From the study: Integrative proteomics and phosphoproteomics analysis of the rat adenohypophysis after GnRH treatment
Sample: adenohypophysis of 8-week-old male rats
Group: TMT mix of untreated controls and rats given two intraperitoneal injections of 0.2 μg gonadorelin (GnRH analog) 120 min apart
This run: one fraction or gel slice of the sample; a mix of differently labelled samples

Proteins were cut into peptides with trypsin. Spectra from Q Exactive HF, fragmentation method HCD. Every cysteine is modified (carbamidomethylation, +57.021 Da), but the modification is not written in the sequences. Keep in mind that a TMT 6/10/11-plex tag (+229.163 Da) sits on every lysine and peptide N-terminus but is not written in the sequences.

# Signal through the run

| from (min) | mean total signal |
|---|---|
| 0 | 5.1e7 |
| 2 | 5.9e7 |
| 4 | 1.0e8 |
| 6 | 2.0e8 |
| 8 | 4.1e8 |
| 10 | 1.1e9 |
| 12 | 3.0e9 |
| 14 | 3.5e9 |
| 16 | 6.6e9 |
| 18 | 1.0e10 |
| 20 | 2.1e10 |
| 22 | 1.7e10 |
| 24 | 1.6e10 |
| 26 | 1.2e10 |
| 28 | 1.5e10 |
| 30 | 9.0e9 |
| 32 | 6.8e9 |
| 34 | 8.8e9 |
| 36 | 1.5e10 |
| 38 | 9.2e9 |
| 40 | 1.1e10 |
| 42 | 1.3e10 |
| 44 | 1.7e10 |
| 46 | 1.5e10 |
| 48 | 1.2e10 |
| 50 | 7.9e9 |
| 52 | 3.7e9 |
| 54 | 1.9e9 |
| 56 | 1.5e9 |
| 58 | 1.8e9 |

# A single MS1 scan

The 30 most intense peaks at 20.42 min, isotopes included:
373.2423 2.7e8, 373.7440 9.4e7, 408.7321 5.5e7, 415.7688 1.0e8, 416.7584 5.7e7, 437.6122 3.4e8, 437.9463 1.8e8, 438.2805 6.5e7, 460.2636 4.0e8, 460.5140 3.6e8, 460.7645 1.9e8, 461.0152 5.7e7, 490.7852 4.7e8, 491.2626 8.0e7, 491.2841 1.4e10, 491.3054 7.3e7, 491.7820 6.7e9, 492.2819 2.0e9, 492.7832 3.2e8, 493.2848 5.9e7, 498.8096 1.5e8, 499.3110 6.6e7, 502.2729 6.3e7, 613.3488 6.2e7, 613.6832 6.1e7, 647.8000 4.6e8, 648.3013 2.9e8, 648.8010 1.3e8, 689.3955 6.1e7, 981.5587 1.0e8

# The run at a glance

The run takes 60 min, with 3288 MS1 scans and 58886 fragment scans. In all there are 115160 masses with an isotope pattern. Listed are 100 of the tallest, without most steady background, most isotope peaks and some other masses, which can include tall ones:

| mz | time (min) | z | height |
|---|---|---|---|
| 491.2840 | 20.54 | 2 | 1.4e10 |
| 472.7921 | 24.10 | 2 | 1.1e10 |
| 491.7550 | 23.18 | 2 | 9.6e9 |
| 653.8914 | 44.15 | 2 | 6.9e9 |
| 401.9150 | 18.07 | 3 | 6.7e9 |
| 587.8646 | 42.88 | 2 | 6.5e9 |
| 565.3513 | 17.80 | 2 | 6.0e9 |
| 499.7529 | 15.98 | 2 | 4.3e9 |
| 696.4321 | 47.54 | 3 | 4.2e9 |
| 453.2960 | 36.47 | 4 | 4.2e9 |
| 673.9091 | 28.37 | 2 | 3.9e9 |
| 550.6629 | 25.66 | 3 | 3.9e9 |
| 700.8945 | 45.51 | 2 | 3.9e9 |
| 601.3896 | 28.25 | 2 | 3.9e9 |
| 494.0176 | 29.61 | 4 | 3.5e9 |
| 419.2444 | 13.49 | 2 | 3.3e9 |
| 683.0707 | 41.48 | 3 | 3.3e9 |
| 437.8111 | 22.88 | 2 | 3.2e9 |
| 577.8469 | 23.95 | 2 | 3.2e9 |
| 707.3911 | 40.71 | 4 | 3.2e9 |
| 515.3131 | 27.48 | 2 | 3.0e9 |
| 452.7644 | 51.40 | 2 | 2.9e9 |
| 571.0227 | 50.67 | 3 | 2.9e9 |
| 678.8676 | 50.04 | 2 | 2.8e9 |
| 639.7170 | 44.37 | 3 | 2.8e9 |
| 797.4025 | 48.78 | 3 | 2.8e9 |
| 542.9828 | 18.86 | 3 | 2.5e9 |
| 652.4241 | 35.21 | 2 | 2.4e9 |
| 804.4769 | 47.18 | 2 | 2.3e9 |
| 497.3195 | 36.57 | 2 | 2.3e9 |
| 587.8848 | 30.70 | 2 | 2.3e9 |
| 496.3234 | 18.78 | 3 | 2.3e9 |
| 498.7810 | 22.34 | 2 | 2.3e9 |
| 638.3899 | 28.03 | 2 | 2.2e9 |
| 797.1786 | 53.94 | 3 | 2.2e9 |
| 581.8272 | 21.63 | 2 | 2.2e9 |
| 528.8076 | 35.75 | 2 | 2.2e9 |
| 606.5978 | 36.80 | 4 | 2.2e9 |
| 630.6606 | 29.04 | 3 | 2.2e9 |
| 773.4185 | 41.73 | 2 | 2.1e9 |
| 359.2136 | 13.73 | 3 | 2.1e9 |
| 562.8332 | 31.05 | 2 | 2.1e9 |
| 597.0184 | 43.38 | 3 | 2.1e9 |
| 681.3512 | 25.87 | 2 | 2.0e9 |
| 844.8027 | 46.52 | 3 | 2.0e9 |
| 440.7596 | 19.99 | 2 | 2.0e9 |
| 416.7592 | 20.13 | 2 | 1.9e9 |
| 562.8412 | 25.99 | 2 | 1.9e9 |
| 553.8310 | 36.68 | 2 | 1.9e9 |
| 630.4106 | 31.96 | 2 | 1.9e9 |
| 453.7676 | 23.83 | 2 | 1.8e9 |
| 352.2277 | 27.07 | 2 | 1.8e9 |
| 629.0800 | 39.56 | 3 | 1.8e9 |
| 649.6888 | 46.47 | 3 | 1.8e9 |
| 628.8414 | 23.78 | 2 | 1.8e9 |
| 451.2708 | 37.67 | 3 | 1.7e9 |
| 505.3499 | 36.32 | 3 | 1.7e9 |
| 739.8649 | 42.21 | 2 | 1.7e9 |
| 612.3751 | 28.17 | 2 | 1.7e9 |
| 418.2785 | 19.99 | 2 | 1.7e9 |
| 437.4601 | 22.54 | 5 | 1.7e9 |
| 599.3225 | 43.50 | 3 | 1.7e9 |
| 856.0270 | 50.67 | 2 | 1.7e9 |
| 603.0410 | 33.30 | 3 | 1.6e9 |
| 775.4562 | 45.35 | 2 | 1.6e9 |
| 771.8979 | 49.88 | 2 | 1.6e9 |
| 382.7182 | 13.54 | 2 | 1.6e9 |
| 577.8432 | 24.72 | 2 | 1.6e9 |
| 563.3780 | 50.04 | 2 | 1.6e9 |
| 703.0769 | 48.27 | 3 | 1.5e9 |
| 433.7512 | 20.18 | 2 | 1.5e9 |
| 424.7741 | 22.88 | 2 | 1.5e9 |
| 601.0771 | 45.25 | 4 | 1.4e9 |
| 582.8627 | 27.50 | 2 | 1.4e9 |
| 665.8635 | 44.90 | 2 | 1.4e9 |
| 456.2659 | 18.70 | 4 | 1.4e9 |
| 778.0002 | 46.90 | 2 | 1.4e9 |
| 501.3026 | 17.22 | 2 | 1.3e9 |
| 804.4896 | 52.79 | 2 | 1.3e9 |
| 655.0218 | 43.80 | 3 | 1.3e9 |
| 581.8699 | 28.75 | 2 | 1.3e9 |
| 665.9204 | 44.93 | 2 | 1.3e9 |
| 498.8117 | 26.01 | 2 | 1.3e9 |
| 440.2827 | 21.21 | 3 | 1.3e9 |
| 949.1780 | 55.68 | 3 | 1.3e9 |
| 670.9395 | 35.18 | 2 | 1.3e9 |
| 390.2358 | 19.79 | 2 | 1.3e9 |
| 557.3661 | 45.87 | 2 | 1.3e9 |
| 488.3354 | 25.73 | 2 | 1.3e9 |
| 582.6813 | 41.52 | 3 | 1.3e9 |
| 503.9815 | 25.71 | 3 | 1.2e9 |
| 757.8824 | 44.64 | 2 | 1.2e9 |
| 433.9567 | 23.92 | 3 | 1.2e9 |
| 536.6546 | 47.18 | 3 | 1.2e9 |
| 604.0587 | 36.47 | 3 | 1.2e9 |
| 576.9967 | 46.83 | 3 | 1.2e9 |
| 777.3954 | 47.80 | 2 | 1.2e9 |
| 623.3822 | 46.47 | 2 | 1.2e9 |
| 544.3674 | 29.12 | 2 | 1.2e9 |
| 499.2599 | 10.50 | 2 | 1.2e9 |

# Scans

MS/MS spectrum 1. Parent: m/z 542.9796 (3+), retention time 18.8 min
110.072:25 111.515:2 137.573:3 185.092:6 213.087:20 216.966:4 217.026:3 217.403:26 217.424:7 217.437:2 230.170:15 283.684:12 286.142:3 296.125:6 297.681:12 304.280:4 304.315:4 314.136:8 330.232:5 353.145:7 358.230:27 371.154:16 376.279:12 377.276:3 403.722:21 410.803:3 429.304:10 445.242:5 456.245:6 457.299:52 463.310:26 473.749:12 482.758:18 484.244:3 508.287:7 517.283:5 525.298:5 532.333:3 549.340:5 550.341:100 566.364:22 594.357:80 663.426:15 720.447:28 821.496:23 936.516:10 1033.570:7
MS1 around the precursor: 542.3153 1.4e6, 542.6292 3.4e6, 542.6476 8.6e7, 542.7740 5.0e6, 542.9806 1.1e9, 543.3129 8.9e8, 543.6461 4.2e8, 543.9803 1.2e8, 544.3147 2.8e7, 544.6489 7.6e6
Peaks accounted for: y1 +K (376.279), y2 +S (463.310), y3 +S (550.341), y4 +I (663.426), y5 +G (720.447), y6 +T (821.496), y7 +D (936.516), y8 +P (1033.570), b1 +Q (358.230), b2 +V (457.299), b3 +H (594.357), b3^2+ (297.681), b5^2+ +PD (403.722), b7^2+ +TG (482.758), y3-18 (532.333), y8-18^2+ (508.287), b6-18^2+ (445.242), b7-18^2+ (473.749), a1 (330.232), a2 (429.304), a3 (566.364), internal PD-28 (185.092), internal PD (213.087), internal PDT-18 (296.125), internal PDT (314.136), internal PDTG (371.154), internal PDTGI (484.244), immonium H (110.072), intact tag (230.170)
Possible peptides:
* QVHPDTGISSK	99%

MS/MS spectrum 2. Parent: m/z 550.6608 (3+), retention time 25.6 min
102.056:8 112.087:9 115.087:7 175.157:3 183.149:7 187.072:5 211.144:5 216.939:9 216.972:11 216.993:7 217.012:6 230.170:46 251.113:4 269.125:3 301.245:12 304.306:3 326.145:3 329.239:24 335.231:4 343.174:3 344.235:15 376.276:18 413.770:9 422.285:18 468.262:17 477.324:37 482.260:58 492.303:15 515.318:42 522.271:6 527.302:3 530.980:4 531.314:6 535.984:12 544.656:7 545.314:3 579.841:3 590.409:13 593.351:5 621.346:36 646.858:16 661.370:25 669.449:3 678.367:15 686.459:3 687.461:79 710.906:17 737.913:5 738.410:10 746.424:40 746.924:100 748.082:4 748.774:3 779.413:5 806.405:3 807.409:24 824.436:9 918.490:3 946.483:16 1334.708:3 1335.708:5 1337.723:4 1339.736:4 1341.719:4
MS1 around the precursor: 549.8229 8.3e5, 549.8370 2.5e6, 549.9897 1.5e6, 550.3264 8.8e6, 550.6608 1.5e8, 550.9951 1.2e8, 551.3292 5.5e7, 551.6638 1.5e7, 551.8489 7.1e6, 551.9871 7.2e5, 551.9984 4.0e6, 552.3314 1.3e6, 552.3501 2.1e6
Peaks accounted for: y1 +K (376.276), y2 +T (477.324), y3 +L (590.409), y4 +P (687.461), y4^2+ (344.235), y5^2+ +R (422.285), y7^2+ +GE (515.318), y8^2+ +E (579.841), y9^2+ +Y (661.370), b1 +V (329.239), b2 +Y (492.303), b3 +E (621.346), b4 +G (678.367), b5 +E (807.409), b6^2+ +R (482.260), y4-18 (669.449), y4-18^2+ (335.231), y5-17^2+ (413.770), b6-17 (946.483), b7-17^2+ (522.271), a1 (301.245), a3 (593.351), a5 (779.413), precursor-18^3+ (544.656), internal PL-28 (183.149), internal EG (187.072), internal PL (211.144), internal GER (343.174), immonium E (102.056), immonium R-17 (112.087), intact tag (230.170)
Possible peptides:
* VYEGERPLTK	99%

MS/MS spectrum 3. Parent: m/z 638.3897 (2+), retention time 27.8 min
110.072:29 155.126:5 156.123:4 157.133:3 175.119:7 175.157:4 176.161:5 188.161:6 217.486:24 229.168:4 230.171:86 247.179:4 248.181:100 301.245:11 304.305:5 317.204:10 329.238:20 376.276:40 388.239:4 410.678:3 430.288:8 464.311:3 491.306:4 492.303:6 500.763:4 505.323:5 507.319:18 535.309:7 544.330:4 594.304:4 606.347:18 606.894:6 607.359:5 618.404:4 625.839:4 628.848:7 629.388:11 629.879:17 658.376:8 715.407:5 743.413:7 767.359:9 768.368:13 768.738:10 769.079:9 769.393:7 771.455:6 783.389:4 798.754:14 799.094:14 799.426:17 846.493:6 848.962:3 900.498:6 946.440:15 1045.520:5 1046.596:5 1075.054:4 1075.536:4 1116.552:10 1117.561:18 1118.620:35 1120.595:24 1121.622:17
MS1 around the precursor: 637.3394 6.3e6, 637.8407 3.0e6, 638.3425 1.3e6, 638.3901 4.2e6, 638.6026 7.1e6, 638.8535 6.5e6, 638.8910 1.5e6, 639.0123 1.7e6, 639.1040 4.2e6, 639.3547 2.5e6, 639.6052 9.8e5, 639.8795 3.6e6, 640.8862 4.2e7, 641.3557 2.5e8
Peaks accounted for: y1 +K (376.276), y2 +E (505.323), y3 +L (618.404), y5 +NN (846.493), b1 +S (317.204), b2 +I (430.288), b3 +N (544.330), b4 +N (658.376), b5 +L (771.455), b6 +E (900.498), precursor-18^2+ (629.388), precursor-17^2+ (629.879), intact tag (230.171)
Possible peptides:
* SINNLEK	99%

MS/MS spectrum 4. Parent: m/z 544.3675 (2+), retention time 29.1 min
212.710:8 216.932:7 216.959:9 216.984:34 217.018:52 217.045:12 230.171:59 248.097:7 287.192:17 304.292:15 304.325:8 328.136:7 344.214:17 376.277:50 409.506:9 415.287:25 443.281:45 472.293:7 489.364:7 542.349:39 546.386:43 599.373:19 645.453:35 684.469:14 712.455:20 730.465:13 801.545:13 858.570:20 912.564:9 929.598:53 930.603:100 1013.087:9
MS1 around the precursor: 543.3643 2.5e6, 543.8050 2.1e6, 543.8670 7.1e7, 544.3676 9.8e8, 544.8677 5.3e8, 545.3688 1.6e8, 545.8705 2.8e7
Peaks accounted for: y1 +K (376.277), y2 +I (489.364), y3 +G (546.386), y4 +V (645.453), y6 +GV (801.545), b1 +G (287.192), b2 +G (344.214), b3 +V (443.281), b4 +V (542.349), b5 +G (599.373), b6 +I (712.455), a3 (415.287), intact tag (230.171)
Possible peptides:
* GGVVGIK	99%

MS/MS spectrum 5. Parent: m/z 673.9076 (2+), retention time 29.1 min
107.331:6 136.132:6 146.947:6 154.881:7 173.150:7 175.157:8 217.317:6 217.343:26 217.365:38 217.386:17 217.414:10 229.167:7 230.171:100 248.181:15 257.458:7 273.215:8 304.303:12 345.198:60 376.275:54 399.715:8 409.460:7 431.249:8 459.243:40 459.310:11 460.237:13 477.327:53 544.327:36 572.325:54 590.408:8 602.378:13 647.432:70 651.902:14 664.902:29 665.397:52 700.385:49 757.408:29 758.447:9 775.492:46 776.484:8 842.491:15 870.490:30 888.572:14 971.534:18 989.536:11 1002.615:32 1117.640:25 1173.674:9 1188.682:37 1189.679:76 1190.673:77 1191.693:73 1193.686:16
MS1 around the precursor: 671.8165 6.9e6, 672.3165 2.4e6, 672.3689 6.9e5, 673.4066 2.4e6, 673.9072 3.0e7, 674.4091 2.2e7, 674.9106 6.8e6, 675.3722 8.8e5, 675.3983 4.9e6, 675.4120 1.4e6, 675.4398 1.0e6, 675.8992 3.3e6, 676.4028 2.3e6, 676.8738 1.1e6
Peaks accounted for: y1 +K (376.275), y2 +T (477.327), y3 +I (590.408), y4 +G (647.432), y5 +Q (775.492), y6 +I (888.572), y7 +N (1002.615), b1 +D (345.198), b2 +N (459.243), b3 +I (572.325), b4 +Q (700.385), b5 +G (757.408), b6 +I (870.490), b7 +T (971.534), y2-18 (459.310), a2 (431.249), a3 (544.327), a6 (842.491), precursor-18^2+ (664.902), precursor-17^2+ (665.397), intact tag (230.171)
Possible peptides:
* DNIQGITK	99%

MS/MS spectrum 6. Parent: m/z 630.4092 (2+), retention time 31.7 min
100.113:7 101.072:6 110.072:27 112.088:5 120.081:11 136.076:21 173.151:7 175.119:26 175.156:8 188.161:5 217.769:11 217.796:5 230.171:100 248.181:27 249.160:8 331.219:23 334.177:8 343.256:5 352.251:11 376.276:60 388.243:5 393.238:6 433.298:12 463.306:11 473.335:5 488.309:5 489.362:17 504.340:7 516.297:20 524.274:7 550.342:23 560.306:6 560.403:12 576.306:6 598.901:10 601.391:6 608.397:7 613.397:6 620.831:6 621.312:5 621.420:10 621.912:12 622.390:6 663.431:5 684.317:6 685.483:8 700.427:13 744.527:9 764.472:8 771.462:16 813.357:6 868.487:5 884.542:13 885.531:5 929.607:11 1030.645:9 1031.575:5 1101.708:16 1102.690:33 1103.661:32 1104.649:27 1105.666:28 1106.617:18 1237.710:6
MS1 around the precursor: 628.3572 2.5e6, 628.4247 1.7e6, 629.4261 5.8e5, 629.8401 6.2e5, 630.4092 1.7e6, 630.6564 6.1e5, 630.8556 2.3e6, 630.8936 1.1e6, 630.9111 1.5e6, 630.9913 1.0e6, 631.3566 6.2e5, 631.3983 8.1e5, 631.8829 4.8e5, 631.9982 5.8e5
Peaks accounted for: y1 +K (376.276), y2 +I (489.362), y3 +A (560.403), y5 +LA (744.527), y7 +GQ (929.607), b1 +T (331.219), b2 +G (388.243), b3 +Q (516.297), b5 +LA (700.427), b6 +A (771.462), b7 +I (884.542), a3 (488.309), immonium Q (101.072), intact tag (230.171)
Possible peptides:
* TGQLAAIK	99%

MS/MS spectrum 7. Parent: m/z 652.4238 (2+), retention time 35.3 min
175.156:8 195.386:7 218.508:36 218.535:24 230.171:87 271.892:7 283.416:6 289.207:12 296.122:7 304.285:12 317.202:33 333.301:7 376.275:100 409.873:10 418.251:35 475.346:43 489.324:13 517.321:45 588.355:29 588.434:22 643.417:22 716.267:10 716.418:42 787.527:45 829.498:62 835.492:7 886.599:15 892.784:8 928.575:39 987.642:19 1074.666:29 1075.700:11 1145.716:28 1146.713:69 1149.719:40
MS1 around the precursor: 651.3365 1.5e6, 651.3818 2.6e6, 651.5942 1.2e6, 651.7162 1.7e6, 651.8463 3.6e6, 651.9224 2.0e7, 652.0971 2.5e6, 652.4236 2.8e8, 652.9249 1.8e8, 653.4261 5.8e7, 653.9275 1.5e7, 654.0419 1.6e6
Peaks accounted for: y1 +K (376.275), y2 +V (475.346), y3 +L (588.434), y5 +AQ (787.527), y6 +V (886.599), y7 +T (987.642), b1 +S (317.202), b2 +T (418.251), b3 +V (517.321), b4 +A (588.355), b5 +Q (716.418), b6 +L (829.498), b7 +V (928.575), a1 (289.207), a3 (489.324), precursor-18^2+ (643.417), intact tag (230.171)
Possible peptides:
* STVAQLVK	99%

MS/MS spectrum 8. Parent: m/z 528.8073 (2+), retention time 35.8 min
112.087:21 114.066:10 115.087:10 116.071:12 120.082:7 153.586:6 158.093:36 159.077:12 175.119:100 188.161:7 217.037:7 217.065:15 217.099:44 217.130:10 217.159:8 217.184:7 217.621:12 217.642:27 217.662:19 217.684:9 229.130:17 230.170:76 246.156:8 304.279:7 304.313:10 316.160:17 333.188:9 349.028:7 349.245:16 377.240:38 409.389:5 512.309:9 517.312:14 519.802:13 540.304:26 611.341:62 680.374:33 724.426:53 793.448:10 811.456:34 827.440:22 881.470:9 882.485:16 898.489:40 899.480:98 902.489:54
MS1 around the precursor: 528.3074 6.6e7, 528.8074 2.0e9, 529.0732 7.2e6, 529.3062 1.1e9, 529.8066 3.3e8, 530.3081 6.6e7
Peaks accounted for: y1 +R (175.119), y2 +A (246.156), y3 +S (333.188), y5 +AL (517.312), y6 +Y (680.374), b1 +F (377.240), b2 +Y (540.304), b3 +A (611.341), b4 +L (724.426), b5 +S (811.456), b6 +A (882.485), y1-17 (158.093), y2-17 (229.130), y3-17 (316.160), b5-18 (793.448), a1 (349.245), a2 (512.309), precursor-18^2+ (519.802), internal SA (159.077), immonium R-17 (112.087), immonium F (120.082), intact tag (230.170)
Possible peptides:
* FYALSAR	99%

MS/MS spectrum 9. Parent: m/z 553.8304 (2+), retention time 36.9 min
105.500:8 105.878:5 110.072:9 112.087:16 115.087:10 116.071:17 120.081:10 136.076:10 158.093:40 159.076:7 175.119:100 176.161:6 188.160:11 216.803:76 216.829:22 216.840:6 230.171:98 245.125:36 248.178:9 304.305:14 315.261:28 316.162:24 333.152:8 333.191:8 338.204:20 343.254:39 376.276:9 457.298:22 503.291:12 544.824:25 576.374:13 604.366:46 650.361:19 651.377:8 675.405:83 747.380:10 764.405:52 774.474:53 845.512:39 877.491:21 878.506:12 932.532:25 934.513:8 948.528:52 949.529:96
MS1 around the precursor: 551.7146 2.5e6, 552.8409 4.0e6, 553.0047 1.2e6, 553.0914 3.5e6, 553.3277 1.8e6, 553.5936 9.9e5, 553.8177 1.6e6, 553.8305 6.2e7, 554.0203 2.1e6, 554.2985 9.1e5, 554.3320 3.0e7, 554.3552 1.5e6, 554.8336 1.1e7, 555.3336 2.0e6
Peaks accounted for: y1 +R (175.119), y3 +AS (333.191), y5 +AV (503.291), y6 +F (650.361), y7 +N (764.405), b1 +L (343.254), b2 +N (457.298), b3 +F (604.366), b4 +A (675.405), b5 +V (774.474), b6 +A (845.512), b7 +S (932.532), y1-17 (158.093), y2-17 (245.125), y3-17 (316.162), y7-17 (747.380), a1 (315.261), a3 (576.374), precursor-18^2+ (544.824), internal AS (159.076), immonium R-17 (112.087), immonium F (120.081), intact tag (230.171)
Possible peptides:
* LNFAVASR	99%

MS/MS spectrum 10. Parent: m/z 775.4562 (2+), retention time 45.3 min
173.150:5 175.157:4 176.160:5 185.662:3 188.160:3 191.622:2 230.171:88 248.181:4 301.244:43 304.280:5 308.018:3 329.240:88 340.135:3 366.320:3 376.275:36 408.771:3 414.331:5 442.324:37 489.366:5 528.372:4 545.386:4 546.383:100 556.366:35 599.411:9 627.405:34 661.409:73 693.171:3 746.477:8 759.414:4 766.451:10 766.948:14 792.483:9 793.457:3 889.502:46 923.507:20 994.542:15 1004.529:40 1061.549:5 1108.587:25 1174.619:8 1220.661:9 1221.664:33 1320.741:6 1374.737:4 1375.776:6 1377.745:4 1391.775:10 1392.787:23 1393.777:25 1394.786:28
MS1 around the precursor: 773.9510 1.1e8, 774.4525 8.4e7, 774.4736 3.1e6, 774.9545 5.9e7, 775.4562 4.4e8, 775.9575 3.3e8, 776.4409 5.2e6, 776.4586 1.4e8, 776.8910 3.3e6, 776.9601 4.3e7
Peaks accounted for: y1 +K (376.275), y2 +L (489.366), y3 +G (546.383), y4 +D (661.409), y6 +FD (923.507), y7 +A (994.542), y8 +N (1108.587), y9 +I (1221.664), b1 +V (329.240), b2 +I (442.324), b3 +N (556.366), b4 +A (627.405), b6 +FD (889.502), b7 +D (1004.529), b8 +G (1061.549), y5-17 (759.414), a1 (301.244), a2 (414.331), a3 (528.372), a4 (599.411), precursor-18^2+ (766.451), precursor-17^2+ (766.948), intact tag (230.171)
Possible peptides:
* VINAFDDGLK	99%

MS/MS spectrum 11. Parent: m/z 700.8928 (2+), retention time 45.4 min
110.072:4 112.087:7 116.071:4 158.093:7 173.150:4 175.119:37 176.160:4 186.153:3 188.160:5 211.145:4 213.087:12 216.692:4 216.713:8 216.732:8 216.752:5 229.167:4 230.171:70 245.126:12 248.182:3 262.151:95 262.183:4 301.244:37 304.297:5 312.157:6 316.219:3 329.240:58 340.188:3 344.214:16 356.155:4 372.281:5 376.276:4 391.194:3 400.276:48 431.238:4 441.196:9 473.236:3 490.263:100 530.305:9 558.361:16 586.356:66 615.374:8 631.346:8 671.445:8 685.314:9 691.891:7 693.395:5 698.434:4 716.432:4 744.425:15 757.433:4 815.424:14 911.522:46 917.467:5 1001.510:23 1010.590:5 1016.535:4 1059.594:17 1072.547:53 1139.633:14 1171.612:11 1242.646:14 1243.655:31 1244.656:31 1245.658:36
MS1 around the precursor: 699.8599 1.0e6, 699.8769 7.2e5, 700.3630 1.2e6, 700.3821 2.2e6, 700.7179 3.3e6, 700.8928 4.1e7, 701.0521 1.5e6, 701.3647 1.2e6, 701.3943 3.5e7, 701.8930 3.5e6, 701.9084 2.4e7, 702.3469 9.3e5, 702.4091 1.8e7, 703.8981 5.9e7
Peaks accounted for: y1 +R (175.119), y2 +S (262.151), y3 +E (391.194), y4 +V (490.263), y7 +IPD (815.424), y8 +W (1001.510), y9 +A (1072.547), b1 +V (329.240), b2 +A (400.276), b3 +W (586.356), b6 +IPD (911.522), b7 +V (1010.590), b8 +E (1139.633), y1-17 (158.093), y2-17 (245.126), y4-17 (473.236), y6-17 (685.314), a1 (301.244), a2 (372.281), a3 (558.361), precursor-18^2+ (691.891), internal IP (211.145), internal PD (213.087), internal PDV (312.157), internal PDVE (441.196), immonium R-17 (112.087), intact tag (230.171)
Possible peptides:
* VAWIPDVESR	99%

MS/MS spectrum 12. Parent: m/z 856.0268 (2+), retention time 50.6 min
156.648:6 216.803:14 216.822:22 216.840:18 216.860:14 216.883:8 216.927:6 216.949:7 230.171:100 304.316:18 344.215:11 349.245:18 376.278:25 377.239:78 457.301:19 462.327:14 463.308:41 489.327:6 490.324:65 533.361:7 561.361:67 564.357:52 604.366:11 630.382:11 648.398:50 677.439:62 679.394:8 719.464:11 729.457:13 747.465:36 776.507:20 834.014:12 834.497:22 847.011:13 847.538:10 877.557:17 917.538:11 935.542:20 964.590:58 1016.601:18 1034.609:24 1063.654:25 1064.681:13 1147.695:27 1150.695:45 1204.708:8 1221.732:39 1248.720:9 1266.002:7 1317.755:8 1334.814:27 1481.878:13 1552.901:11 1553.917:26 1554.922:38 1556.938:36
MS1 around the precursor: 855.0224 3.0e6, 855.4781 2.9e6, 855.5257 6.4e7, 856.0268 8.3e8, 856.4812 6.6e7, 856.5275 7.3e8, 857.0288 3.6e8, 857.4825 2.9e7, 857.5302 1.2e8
Peaks accounted for: y1 +K (376.278), y2 +S (463.308), y3 +T (564.357), y4 +L (677.439), y5 +V (776.507), y6 +T (877.557), y7 +S (964.590), y8 +V (1063.654), y9 +S (1150.695), y10 +A (1221.732), y11 +L (1334.814), b1 +F (377.239), b2 +L (490.324), b3 +A (561.361), b4 +S (648.398), b5 +V (747.465), b6 +S (834.497), b7 +T (935.542), b8 +V (1034.609), b9 +L (1147.695), y10-17 (1204.708), b4-18 (630.382), b5-18 (729.457), b7-18 (917.538), b8-18 (1016.601), b11-18 (1317.755), a1 (349.245), a2 (462.327), a3 (533.361), a5 (719.464), precursor-18^2+ (847.011), intact tag (230.171)
Possible peptides:
* FLASVSTVLTSK	99%

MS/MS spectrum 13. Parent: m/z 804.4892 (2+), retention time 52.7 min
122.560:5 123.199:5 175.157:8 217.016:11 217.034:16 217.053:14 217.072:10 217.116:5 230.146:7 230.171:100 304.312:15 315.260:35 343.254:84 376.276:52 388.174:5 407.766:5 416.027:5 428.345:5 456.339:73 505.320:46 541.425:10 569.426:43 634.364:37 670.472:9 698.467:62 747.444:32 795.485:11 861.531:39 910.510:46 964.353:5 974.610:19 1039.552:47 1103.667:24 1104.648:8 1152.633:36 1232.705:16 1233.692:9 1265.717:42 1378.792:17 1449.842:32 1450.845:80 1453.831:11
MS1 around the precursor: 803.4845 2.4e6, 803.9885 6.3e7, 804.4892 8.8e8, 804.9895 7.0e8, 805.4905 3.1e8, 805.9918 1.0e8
Peaks accounted for: y1 +K (376.276), y2 +E (505.320), y3 +E (634.364), y4 +L (747.444), y5 +Y (910.510), y6 +E (1039.552), y7 +L (1152.633), y8 +L (1265.717), b1 +L (343.254), b2 +L (456.339), b3 +L (569.426), b4 +E (698.467), b5 +Y (861.531), b6 +L (974.610), b7 +E (1103.667), b8 +E (1232.705), a1 (315.260), a2 (428.345), a3 (541.425), a4 (670.472), precursor-18^2+ (795.485), intact tag (230.171)
Possible peptides:
* LLLEYLEEK	99%

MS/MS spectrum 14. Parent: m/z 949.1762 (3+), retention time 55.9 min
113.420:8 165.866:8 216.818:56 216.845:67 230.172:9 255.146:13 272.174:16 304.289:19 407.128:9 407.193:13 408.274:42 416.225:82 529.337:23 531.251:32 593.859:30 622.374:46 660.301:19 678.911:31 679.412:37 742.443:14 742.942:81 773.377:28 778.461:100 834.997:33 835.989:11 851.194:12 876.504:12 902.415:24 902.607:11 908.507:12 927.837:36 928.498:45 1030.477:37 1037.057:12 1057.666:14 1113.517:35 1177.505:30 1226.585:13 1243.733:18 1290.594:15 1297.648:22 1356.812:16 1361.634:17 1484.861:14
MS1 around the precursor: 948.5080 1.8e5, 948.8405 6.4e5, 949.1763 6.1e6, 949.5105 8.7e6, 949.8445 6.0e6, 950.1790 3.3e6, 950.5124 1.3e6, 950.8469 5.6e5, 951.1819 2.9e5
Peaks accounted for: y2 +PR (272.174), y4 +GS (416.225), y5 +D (531.251), y6 +E (660.301), y7 +L (773.377), y8 +E (902.415), y9 +Q (1030.477), y10 +M(ox) (1177.505), y11 +L (1290.594), y12 +A (1361.634), b3^2+ +LKD (408.274), b5 +LE (1057.666), b5^2+ (529.337), b6^2+ +E (593.859), b7 +G (1243.733), b7^2+ (622.374), b8 +I (1356.812), b8^2+ (678.911), b9 +Q (1484.861), b9^2+ (742.942), b10^2+ +A (778.461), b11^2+ +L (834.997), b12^2+ +M(ox) (908.507), b14^2+ +QE (1037.057), y2-17 (255.146), y10-64 (1113.517), precursor-64^3+ (927.837), intact tag (230.172), b8^2+ M+1 (679.412)
Possible peptides:
* LKDLEEGIQALM(ox)QELEDGSPR	99%

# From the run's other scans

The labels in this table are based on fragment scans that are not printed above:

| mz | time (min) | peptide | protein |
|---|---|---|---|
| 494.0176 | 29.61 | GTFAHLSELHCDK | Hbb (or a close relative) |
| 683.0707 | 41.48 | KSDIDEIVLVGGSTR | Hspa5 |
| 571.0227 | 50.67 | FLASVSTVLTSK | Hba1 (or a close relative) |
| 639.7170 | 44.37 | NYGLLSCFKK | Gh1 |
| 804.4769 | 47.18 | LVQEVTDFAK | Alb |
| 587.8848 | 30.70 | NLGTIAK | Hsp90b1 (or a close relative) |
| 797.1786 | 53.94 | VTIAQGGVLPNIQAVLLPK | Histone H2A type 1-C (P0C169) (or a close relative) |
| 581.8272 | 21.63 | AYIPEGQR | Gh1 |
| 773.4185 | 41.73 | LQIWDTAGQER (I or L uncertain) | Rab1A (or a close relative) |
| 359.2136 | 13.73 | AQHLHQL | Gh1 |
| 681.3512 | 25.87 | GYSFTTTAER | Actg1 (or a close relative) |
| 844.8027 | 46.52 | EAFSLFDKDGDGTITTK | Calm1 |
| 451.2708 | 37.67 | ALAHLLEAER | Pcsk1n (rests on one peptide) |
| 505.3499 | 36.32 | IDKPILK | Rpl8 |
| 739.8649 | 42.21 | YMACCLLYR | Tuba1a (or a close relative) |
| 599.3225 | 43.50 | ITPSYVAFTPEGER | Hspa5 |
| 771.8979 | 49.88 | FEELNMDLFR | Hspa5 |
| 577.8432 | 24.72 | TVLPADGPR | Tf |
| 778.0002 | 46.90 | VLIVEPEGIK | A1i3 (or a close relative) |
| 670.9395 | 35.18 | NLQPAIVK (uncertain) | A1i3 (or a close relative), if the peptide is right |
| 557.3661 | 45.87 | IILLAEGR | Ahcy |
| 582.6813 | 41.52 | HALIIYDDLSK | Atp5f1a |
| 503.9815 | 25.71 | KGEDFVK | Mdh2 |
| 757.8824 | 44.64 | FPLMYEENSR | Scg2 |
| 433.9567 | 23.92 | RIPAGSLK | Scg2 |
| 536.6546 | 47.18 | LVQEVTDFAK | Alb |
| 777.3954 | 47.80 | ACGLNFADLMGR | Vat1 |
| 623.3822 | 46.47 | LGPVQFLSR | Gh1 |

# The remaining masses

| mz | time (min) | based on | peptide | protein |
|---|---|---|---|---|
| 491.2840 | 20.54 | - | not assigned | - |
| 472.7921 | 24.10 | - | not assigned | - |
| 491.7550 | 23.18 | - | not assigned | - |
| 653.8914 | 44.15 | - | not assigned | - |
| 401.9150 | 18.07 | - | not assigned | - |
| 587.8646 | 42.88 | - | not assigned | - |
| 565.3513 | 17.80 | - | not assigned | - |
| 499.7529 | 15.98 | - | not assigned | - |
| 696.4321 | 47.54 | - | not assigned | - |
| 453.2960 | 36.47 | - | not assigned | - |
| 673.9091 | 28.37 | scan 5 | DNIQGITK | H4c2 |
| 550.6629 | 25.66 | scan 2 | VYEGERPLTK | Hspa5 |
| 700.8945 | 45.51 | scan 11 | VAWIPDVESR | Scg2 |
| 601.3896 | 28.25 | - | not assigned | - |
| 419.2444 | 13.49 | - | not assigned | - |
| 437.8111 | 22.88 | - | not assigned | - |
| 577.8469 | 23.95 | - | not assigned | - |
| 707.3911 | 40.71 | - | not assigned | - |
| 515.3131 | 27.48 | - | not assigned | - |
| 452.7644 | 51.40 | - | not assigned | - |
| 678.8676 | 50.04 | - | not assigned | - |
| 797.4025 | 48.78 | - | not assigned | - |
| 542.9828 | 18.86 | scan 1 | QVHPDTGISSK | Histone H2B type 1 (Q00715) (or a close relative) |
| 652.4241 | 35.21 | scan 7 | STVAQLVK | Atp5f1a |
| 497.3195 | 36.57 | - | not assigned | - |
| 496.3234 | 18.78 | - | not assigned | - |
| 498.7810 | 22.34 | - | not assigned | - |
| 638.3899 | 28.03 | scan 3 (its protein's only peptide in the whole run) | SINNLEK | Smarcad1 (rests on one peptide) |
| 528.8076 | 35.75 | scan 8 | FYALSAR | Calr |
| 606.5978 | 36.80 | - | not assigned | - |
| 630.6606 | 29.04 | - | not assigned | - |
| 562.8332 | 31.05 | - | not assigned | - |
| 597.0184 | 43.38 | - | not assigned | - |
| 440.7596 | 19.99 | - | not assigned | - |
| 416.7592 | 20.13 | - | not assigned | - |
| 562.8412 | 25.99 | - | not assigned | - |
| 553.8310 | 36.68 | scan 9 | LNFAVASR | Pdia3 |
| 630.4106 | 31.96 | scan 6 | TGQLAAIK | Mink1 |
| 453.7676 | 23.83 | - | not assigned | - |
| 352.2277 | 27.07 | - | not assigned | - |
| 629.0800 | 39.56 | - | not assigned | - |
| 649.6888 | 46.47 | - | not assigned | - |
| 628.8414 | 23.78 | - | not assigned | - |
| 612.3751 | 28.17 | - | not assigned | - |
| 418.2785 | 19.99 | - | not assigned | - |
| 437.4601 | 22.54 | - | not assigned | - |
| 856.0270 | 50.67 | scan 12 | FLASVSTVLTSK | Hba1 (or a close relative) |
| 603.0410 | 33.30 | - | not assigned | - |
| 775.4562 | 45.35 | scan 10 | VINAFDDGLK | Hbb (or a close relative) |
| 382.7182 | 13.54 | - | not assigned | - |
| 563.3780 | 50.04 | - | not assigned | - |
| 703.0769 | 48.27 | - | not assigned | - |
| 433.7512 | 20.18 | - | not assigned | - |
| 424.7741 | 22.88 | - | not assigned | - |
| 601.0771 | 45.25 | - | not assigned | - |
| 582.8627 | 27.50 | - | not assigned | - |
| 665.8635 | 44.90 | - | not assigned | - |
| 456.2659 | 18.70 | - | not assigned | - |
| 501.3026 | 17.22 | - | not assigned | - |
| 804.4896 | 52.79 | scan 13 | LLLEYLEEK | Glutathione S-transferase class-mu 26 kDa isozyme (P08515) |
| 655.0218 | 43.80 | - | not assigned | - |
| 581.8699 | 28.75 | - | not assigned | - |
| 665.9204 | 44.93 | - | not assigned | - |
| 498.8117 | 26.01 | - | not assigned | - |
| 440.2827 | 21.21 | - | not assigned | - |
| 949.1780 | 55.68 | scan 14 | LKDLEEGIQALM(ox)QELEDGSPR | Gh1 |
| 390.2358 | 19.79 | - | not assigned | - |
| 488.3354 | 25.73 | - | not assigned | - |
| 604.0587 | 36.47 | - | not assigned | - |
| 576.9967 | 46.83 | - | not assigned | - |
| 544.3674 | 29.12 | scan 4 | GGVVGIK | Aldoa |
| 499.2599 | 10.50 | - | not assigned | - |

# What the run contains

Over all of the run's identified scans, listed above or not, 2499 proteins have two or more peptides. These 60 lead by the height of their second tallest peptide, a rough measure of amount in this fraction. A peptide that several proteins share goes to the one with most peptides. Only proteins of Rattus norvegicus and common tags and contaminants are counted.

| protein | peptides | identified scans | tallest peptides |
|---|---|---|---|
| Endoplasmic reticulum chaperone BiP (Hspa5, P06761) | 13 | 43 | 3.9e9 3.3e9 1.7e9 |
| Somatotropin (Gh1, P01244) | 31 | 138 | 2.8e9 2.2e9 2.1e9 |
| Hemoglobin subunit beta-1 (Hbb, P02091) | 27 | 93 | 3.5e9 1.6e9 3.1e8 |
| Alpha-1-inhibitor 3 (A1i3, P14046) | 25 | 57 | 1.4e9 1.3e9 7.6e8 |
| ATP synthase F(1) complex subunit alpha, mitochondrial (Atp5f1a, P15999) | 11 | 25 | 2.4e9 1.3e9 6.3e8 |
| Secretogranin-2 (Scg2, P10362) | 15 | 53 | 3.9e9 1.2e9 1.2e9 |
| Endoplasmin (Hsp90b1, Q66HD0) | 23 | 48 | 2.3e9 9.5e8 8.6e8 |
| Tubulin alpha-1A chain (Tuba1a, P68370) (or a close relative) | 10 | 39 | 1.7e9 9.2e8 2.1e8 |
| Elongation factor 1-alpha 1 (Eef1a1, P62630) | 12 | 32 | 2.3e9 8.5e8 2.2e8 |
| Small ribosomal subunit protein RACK1 (Rack1, P63245) | 6 | 11 | 8.7e8 7.8e8 4.0e8 |
| Actin, cytoplasmic 2 (Actg1, P63259) (or a close relative) | 12 | 62 | 2.0e9 7.2e8 5.9e8 |
| Albumin (Alb, P02770) | 26 | 81 | 2.3e9 7.1e8 6.2e8 |
| Peroxiredoxin-2 (Prdx2, P35704) | 6 | 18 | 1.1e9 7.0e8 2.8e7 |
| Hemoglobin subunit alpha-1/2 (Hba1, P01946) | 24 | 92 | 2.9e9 6.5e8 5.0e8 |
| Histone H4 (H4c2, P62804) | 11 | 25 | 3.9e9 6.4e8 1.9e8 |
| Glyceraldehyde-3-phosphate dehydrogenase (Gapdh, P04797) | 16 | 46 | 3.8e9 5.6e8 1.0e8 |
| Small ribosomal subunit protein uS5 (Rps2, P27952) | 8 | 20 | 9.9e8 5.5e8 4.3e7 |
| Triosephosphate isomerase (Tpi1, P48500) | 7 | 19 | 6.1e8 5.5e8 4.4e8 |
| Phosphoglycerate kinase 1 (Pgk1, P16617) | 10 | 22 | 7.9e8 5.4e8 2.8e8 |
| Heterogeneous nuclear ribonucleoprotein U (Hnrnpu, Q6IMY8) | 10 | 18 | 9.8e8 5.4e8 4.2e8 |
| Dolichyl-diphosphooligosaccharide--protein glycosyltransferase 48 kDa subunit (Ddost, Q641Y0) | 4 | 5 | 5.9e8 5.2e8 8.5e6 |
| Malate dehydrogenase, mitochondrial (Mdh2, P04636) | 7 | 14 | 1.2e9 5.1e8 1.3e8 |
| Tubulin beta-5 chain (Tubb5, P69897) | 15 | 45 | 6.9e8 4.7e8 9.3e7 |
| Fructose-bisphosphate aldolase A (Aldoa, P05065) | 9 | 17 | 1.2e9 4.6e8 8.6e7 |
| Secretogranin-1 (Chgb, O35314) | 10 | 21 | 6.9e8 4.3e8 1.3e8 |
| Aspartate aminotransferase, mitochondrial (Got2, P00507) | 10 | 18 | 6.3e8 4.3e8 4.3e8 |
| Histone H2B type 1 (Q00715) | 7 | 14 | 2.5e9 4.1e8 3.4e7 |
| Aconitate hydratase, mitochondrial (Aco2, Q9ER34) | 8 | 14 | 4.7e8 3.9e8 3.7e8 |
| Fibrinogen alpha chain (Fga, P06399) | 6 | 12 | 5.3e8 3.9e8 3.7e8 |
| Large ribosomal subunit protein eL33 (Rpl35a, P04646) | 3 | 7 | 6.5e8 3.8e8 4.9e6 |
| Serine/arginine-rich splicing factor 1 (Srsf1, A0A8I6GMR8) | 2 | 6 | 4.1e8 3.8e8 |
| Adenosylhomocysteinase (Ahcy, P10760) | 11 | 24 | 1.3e9 3.7e8 1.2e8 |
| Creatine kinase B-type (Ckb, P07335) | 10 | 18 | 6.6e8 3.7e8 1.1e8 |
| Peroxiredoxin-5, mitochondrial (Prdx5, Q9R063) | 4 | 8 | 5.5e8 3.7e8 1.1e7 |
| Apolipoprotein A-I (Apoa1, P04639) | 3 | 12 | 4.6e8 3.5e8 2.1e8 |
| Small ribosomal subunit protein eS19 (Rps19, P17074) | 5 | 8 | 4.2e8 3.5e8 4.1e7 |
| Myosin-10 (Myh10, Q9JLT0) | 16 | 29 | 4.3e8 3.4e8 1.3e8 |
| Phosphoglycerate mutase 1 (Pgam1, P25113) | 6 | 18 | 8.6e8 3.4e8 2.2e8 |
| Serotransferrin (Tf, P12346) | 17 | 36 | 1.6e9 3.3e8 3.2e8 |
| ATP synthase peripheral stalk subunit d, mitochondrial (Atp5pd, P31399) | 5 | 8 | 8.6e8 3.3e8 8.6e6 |
| Signal peptidase complex subunit 2 (Spcs2, D3ZD11) | 5 | 8 | 3.7e8 3.3e8 1.4e8 |
| Elongation factor 2 (Eef2, P05197) | 17 | 43 | 8.9e8 3.2e8 3.1e8 |
| Ubiquitin-like modifier-activating enzyme 1 (Uba1, Q5U300) | 12 | 20 | 3.7e8 3.2e8 6.7e7 |
| Elongation factor 1-gamma (Eef1g, Q68FR6) | 8 | 15 | 3.5e8 3.1e8 9.3e7 |
| Prolactin (Prl, P01237) | 14 | 46 | 9.3e8 3.0e8 1.1e8 |
| Heat shock protein HSP 90-beta (Hsp90ab1, P34058) | 13 | 36 | 9.0e8 3.0e8 8.2e7 |
| Transitional endoplasmic reticulum ATPase (Vcp, P46462) | 11 | 24 | 3.4e8 3.0e8 1.9e8 |
| Alpha-1-macroglobulin (A1m, Q63041) | 14 | 26 | 3.1e8 2.9e8 1.4e8 |
| Alpha-enolase (Eno1, P04764) | 7 | 13 | 4.8e8 2.9e8 1.1e8 |
| Lamin-B1 (Lmnb1, P70615) | 6 | 11 | 3.1e8 2.9e8 2.5e8 |
| Mesencephalic astrocyte-derived neurotrophic factor (Manf, P0C5H9) | 3 | 11 | 6.3e8 2.9e8 2.1e7 |
| Protein transport protein Sec31A (Sec31a, Q9Z2Q1) | 16 | 24 | 4.0e8 2.8e8 2.7e8 |
| ATP synthase F(1) complex subunit gamma, mitochondrial (Atp5f1c, P35435) | 4 | 13 | 3.0e8 2.8e8 9.8e7 |
| Dolichyl-diphosphooligosaccharide--protein glycosyltransferase subunit STT3A (Stt3a, A0A8I6AND0) | 6 | 8 | 4.4e8 2.8e8 2.3e8 |
| Ras-related protein Rab-1B (Rab1b, P10536) | 3 | 8 | 3.3e8 2.8e8 1.6e7 |
| Heat shock 70 kDa protein 4 (Hspa4, O88600) | 14 | 23 | 3.5e8 2.7e8 1.3e8 |
| Heterogeneous nuclear ribonucleoprotein L (Hnrnpl, F1LQ48) | 7 | 15 | 4.8e8 2.7e8 1.5e7 |
| Rab GDP dissociation inhibitor alpha (Gdi1, P50398) | 7 | 12 | 1.1e9 2.7e8 4.2e7 |
| Clathrin heavy chain 1 (Cltc, P11442) | 32 | 55 | 4.0e8 2.6e8 1.5e8 |
| Complement C3 (C3, P01026) | 22 | 41 | 5.6e8 2.6e8 2.0e8 |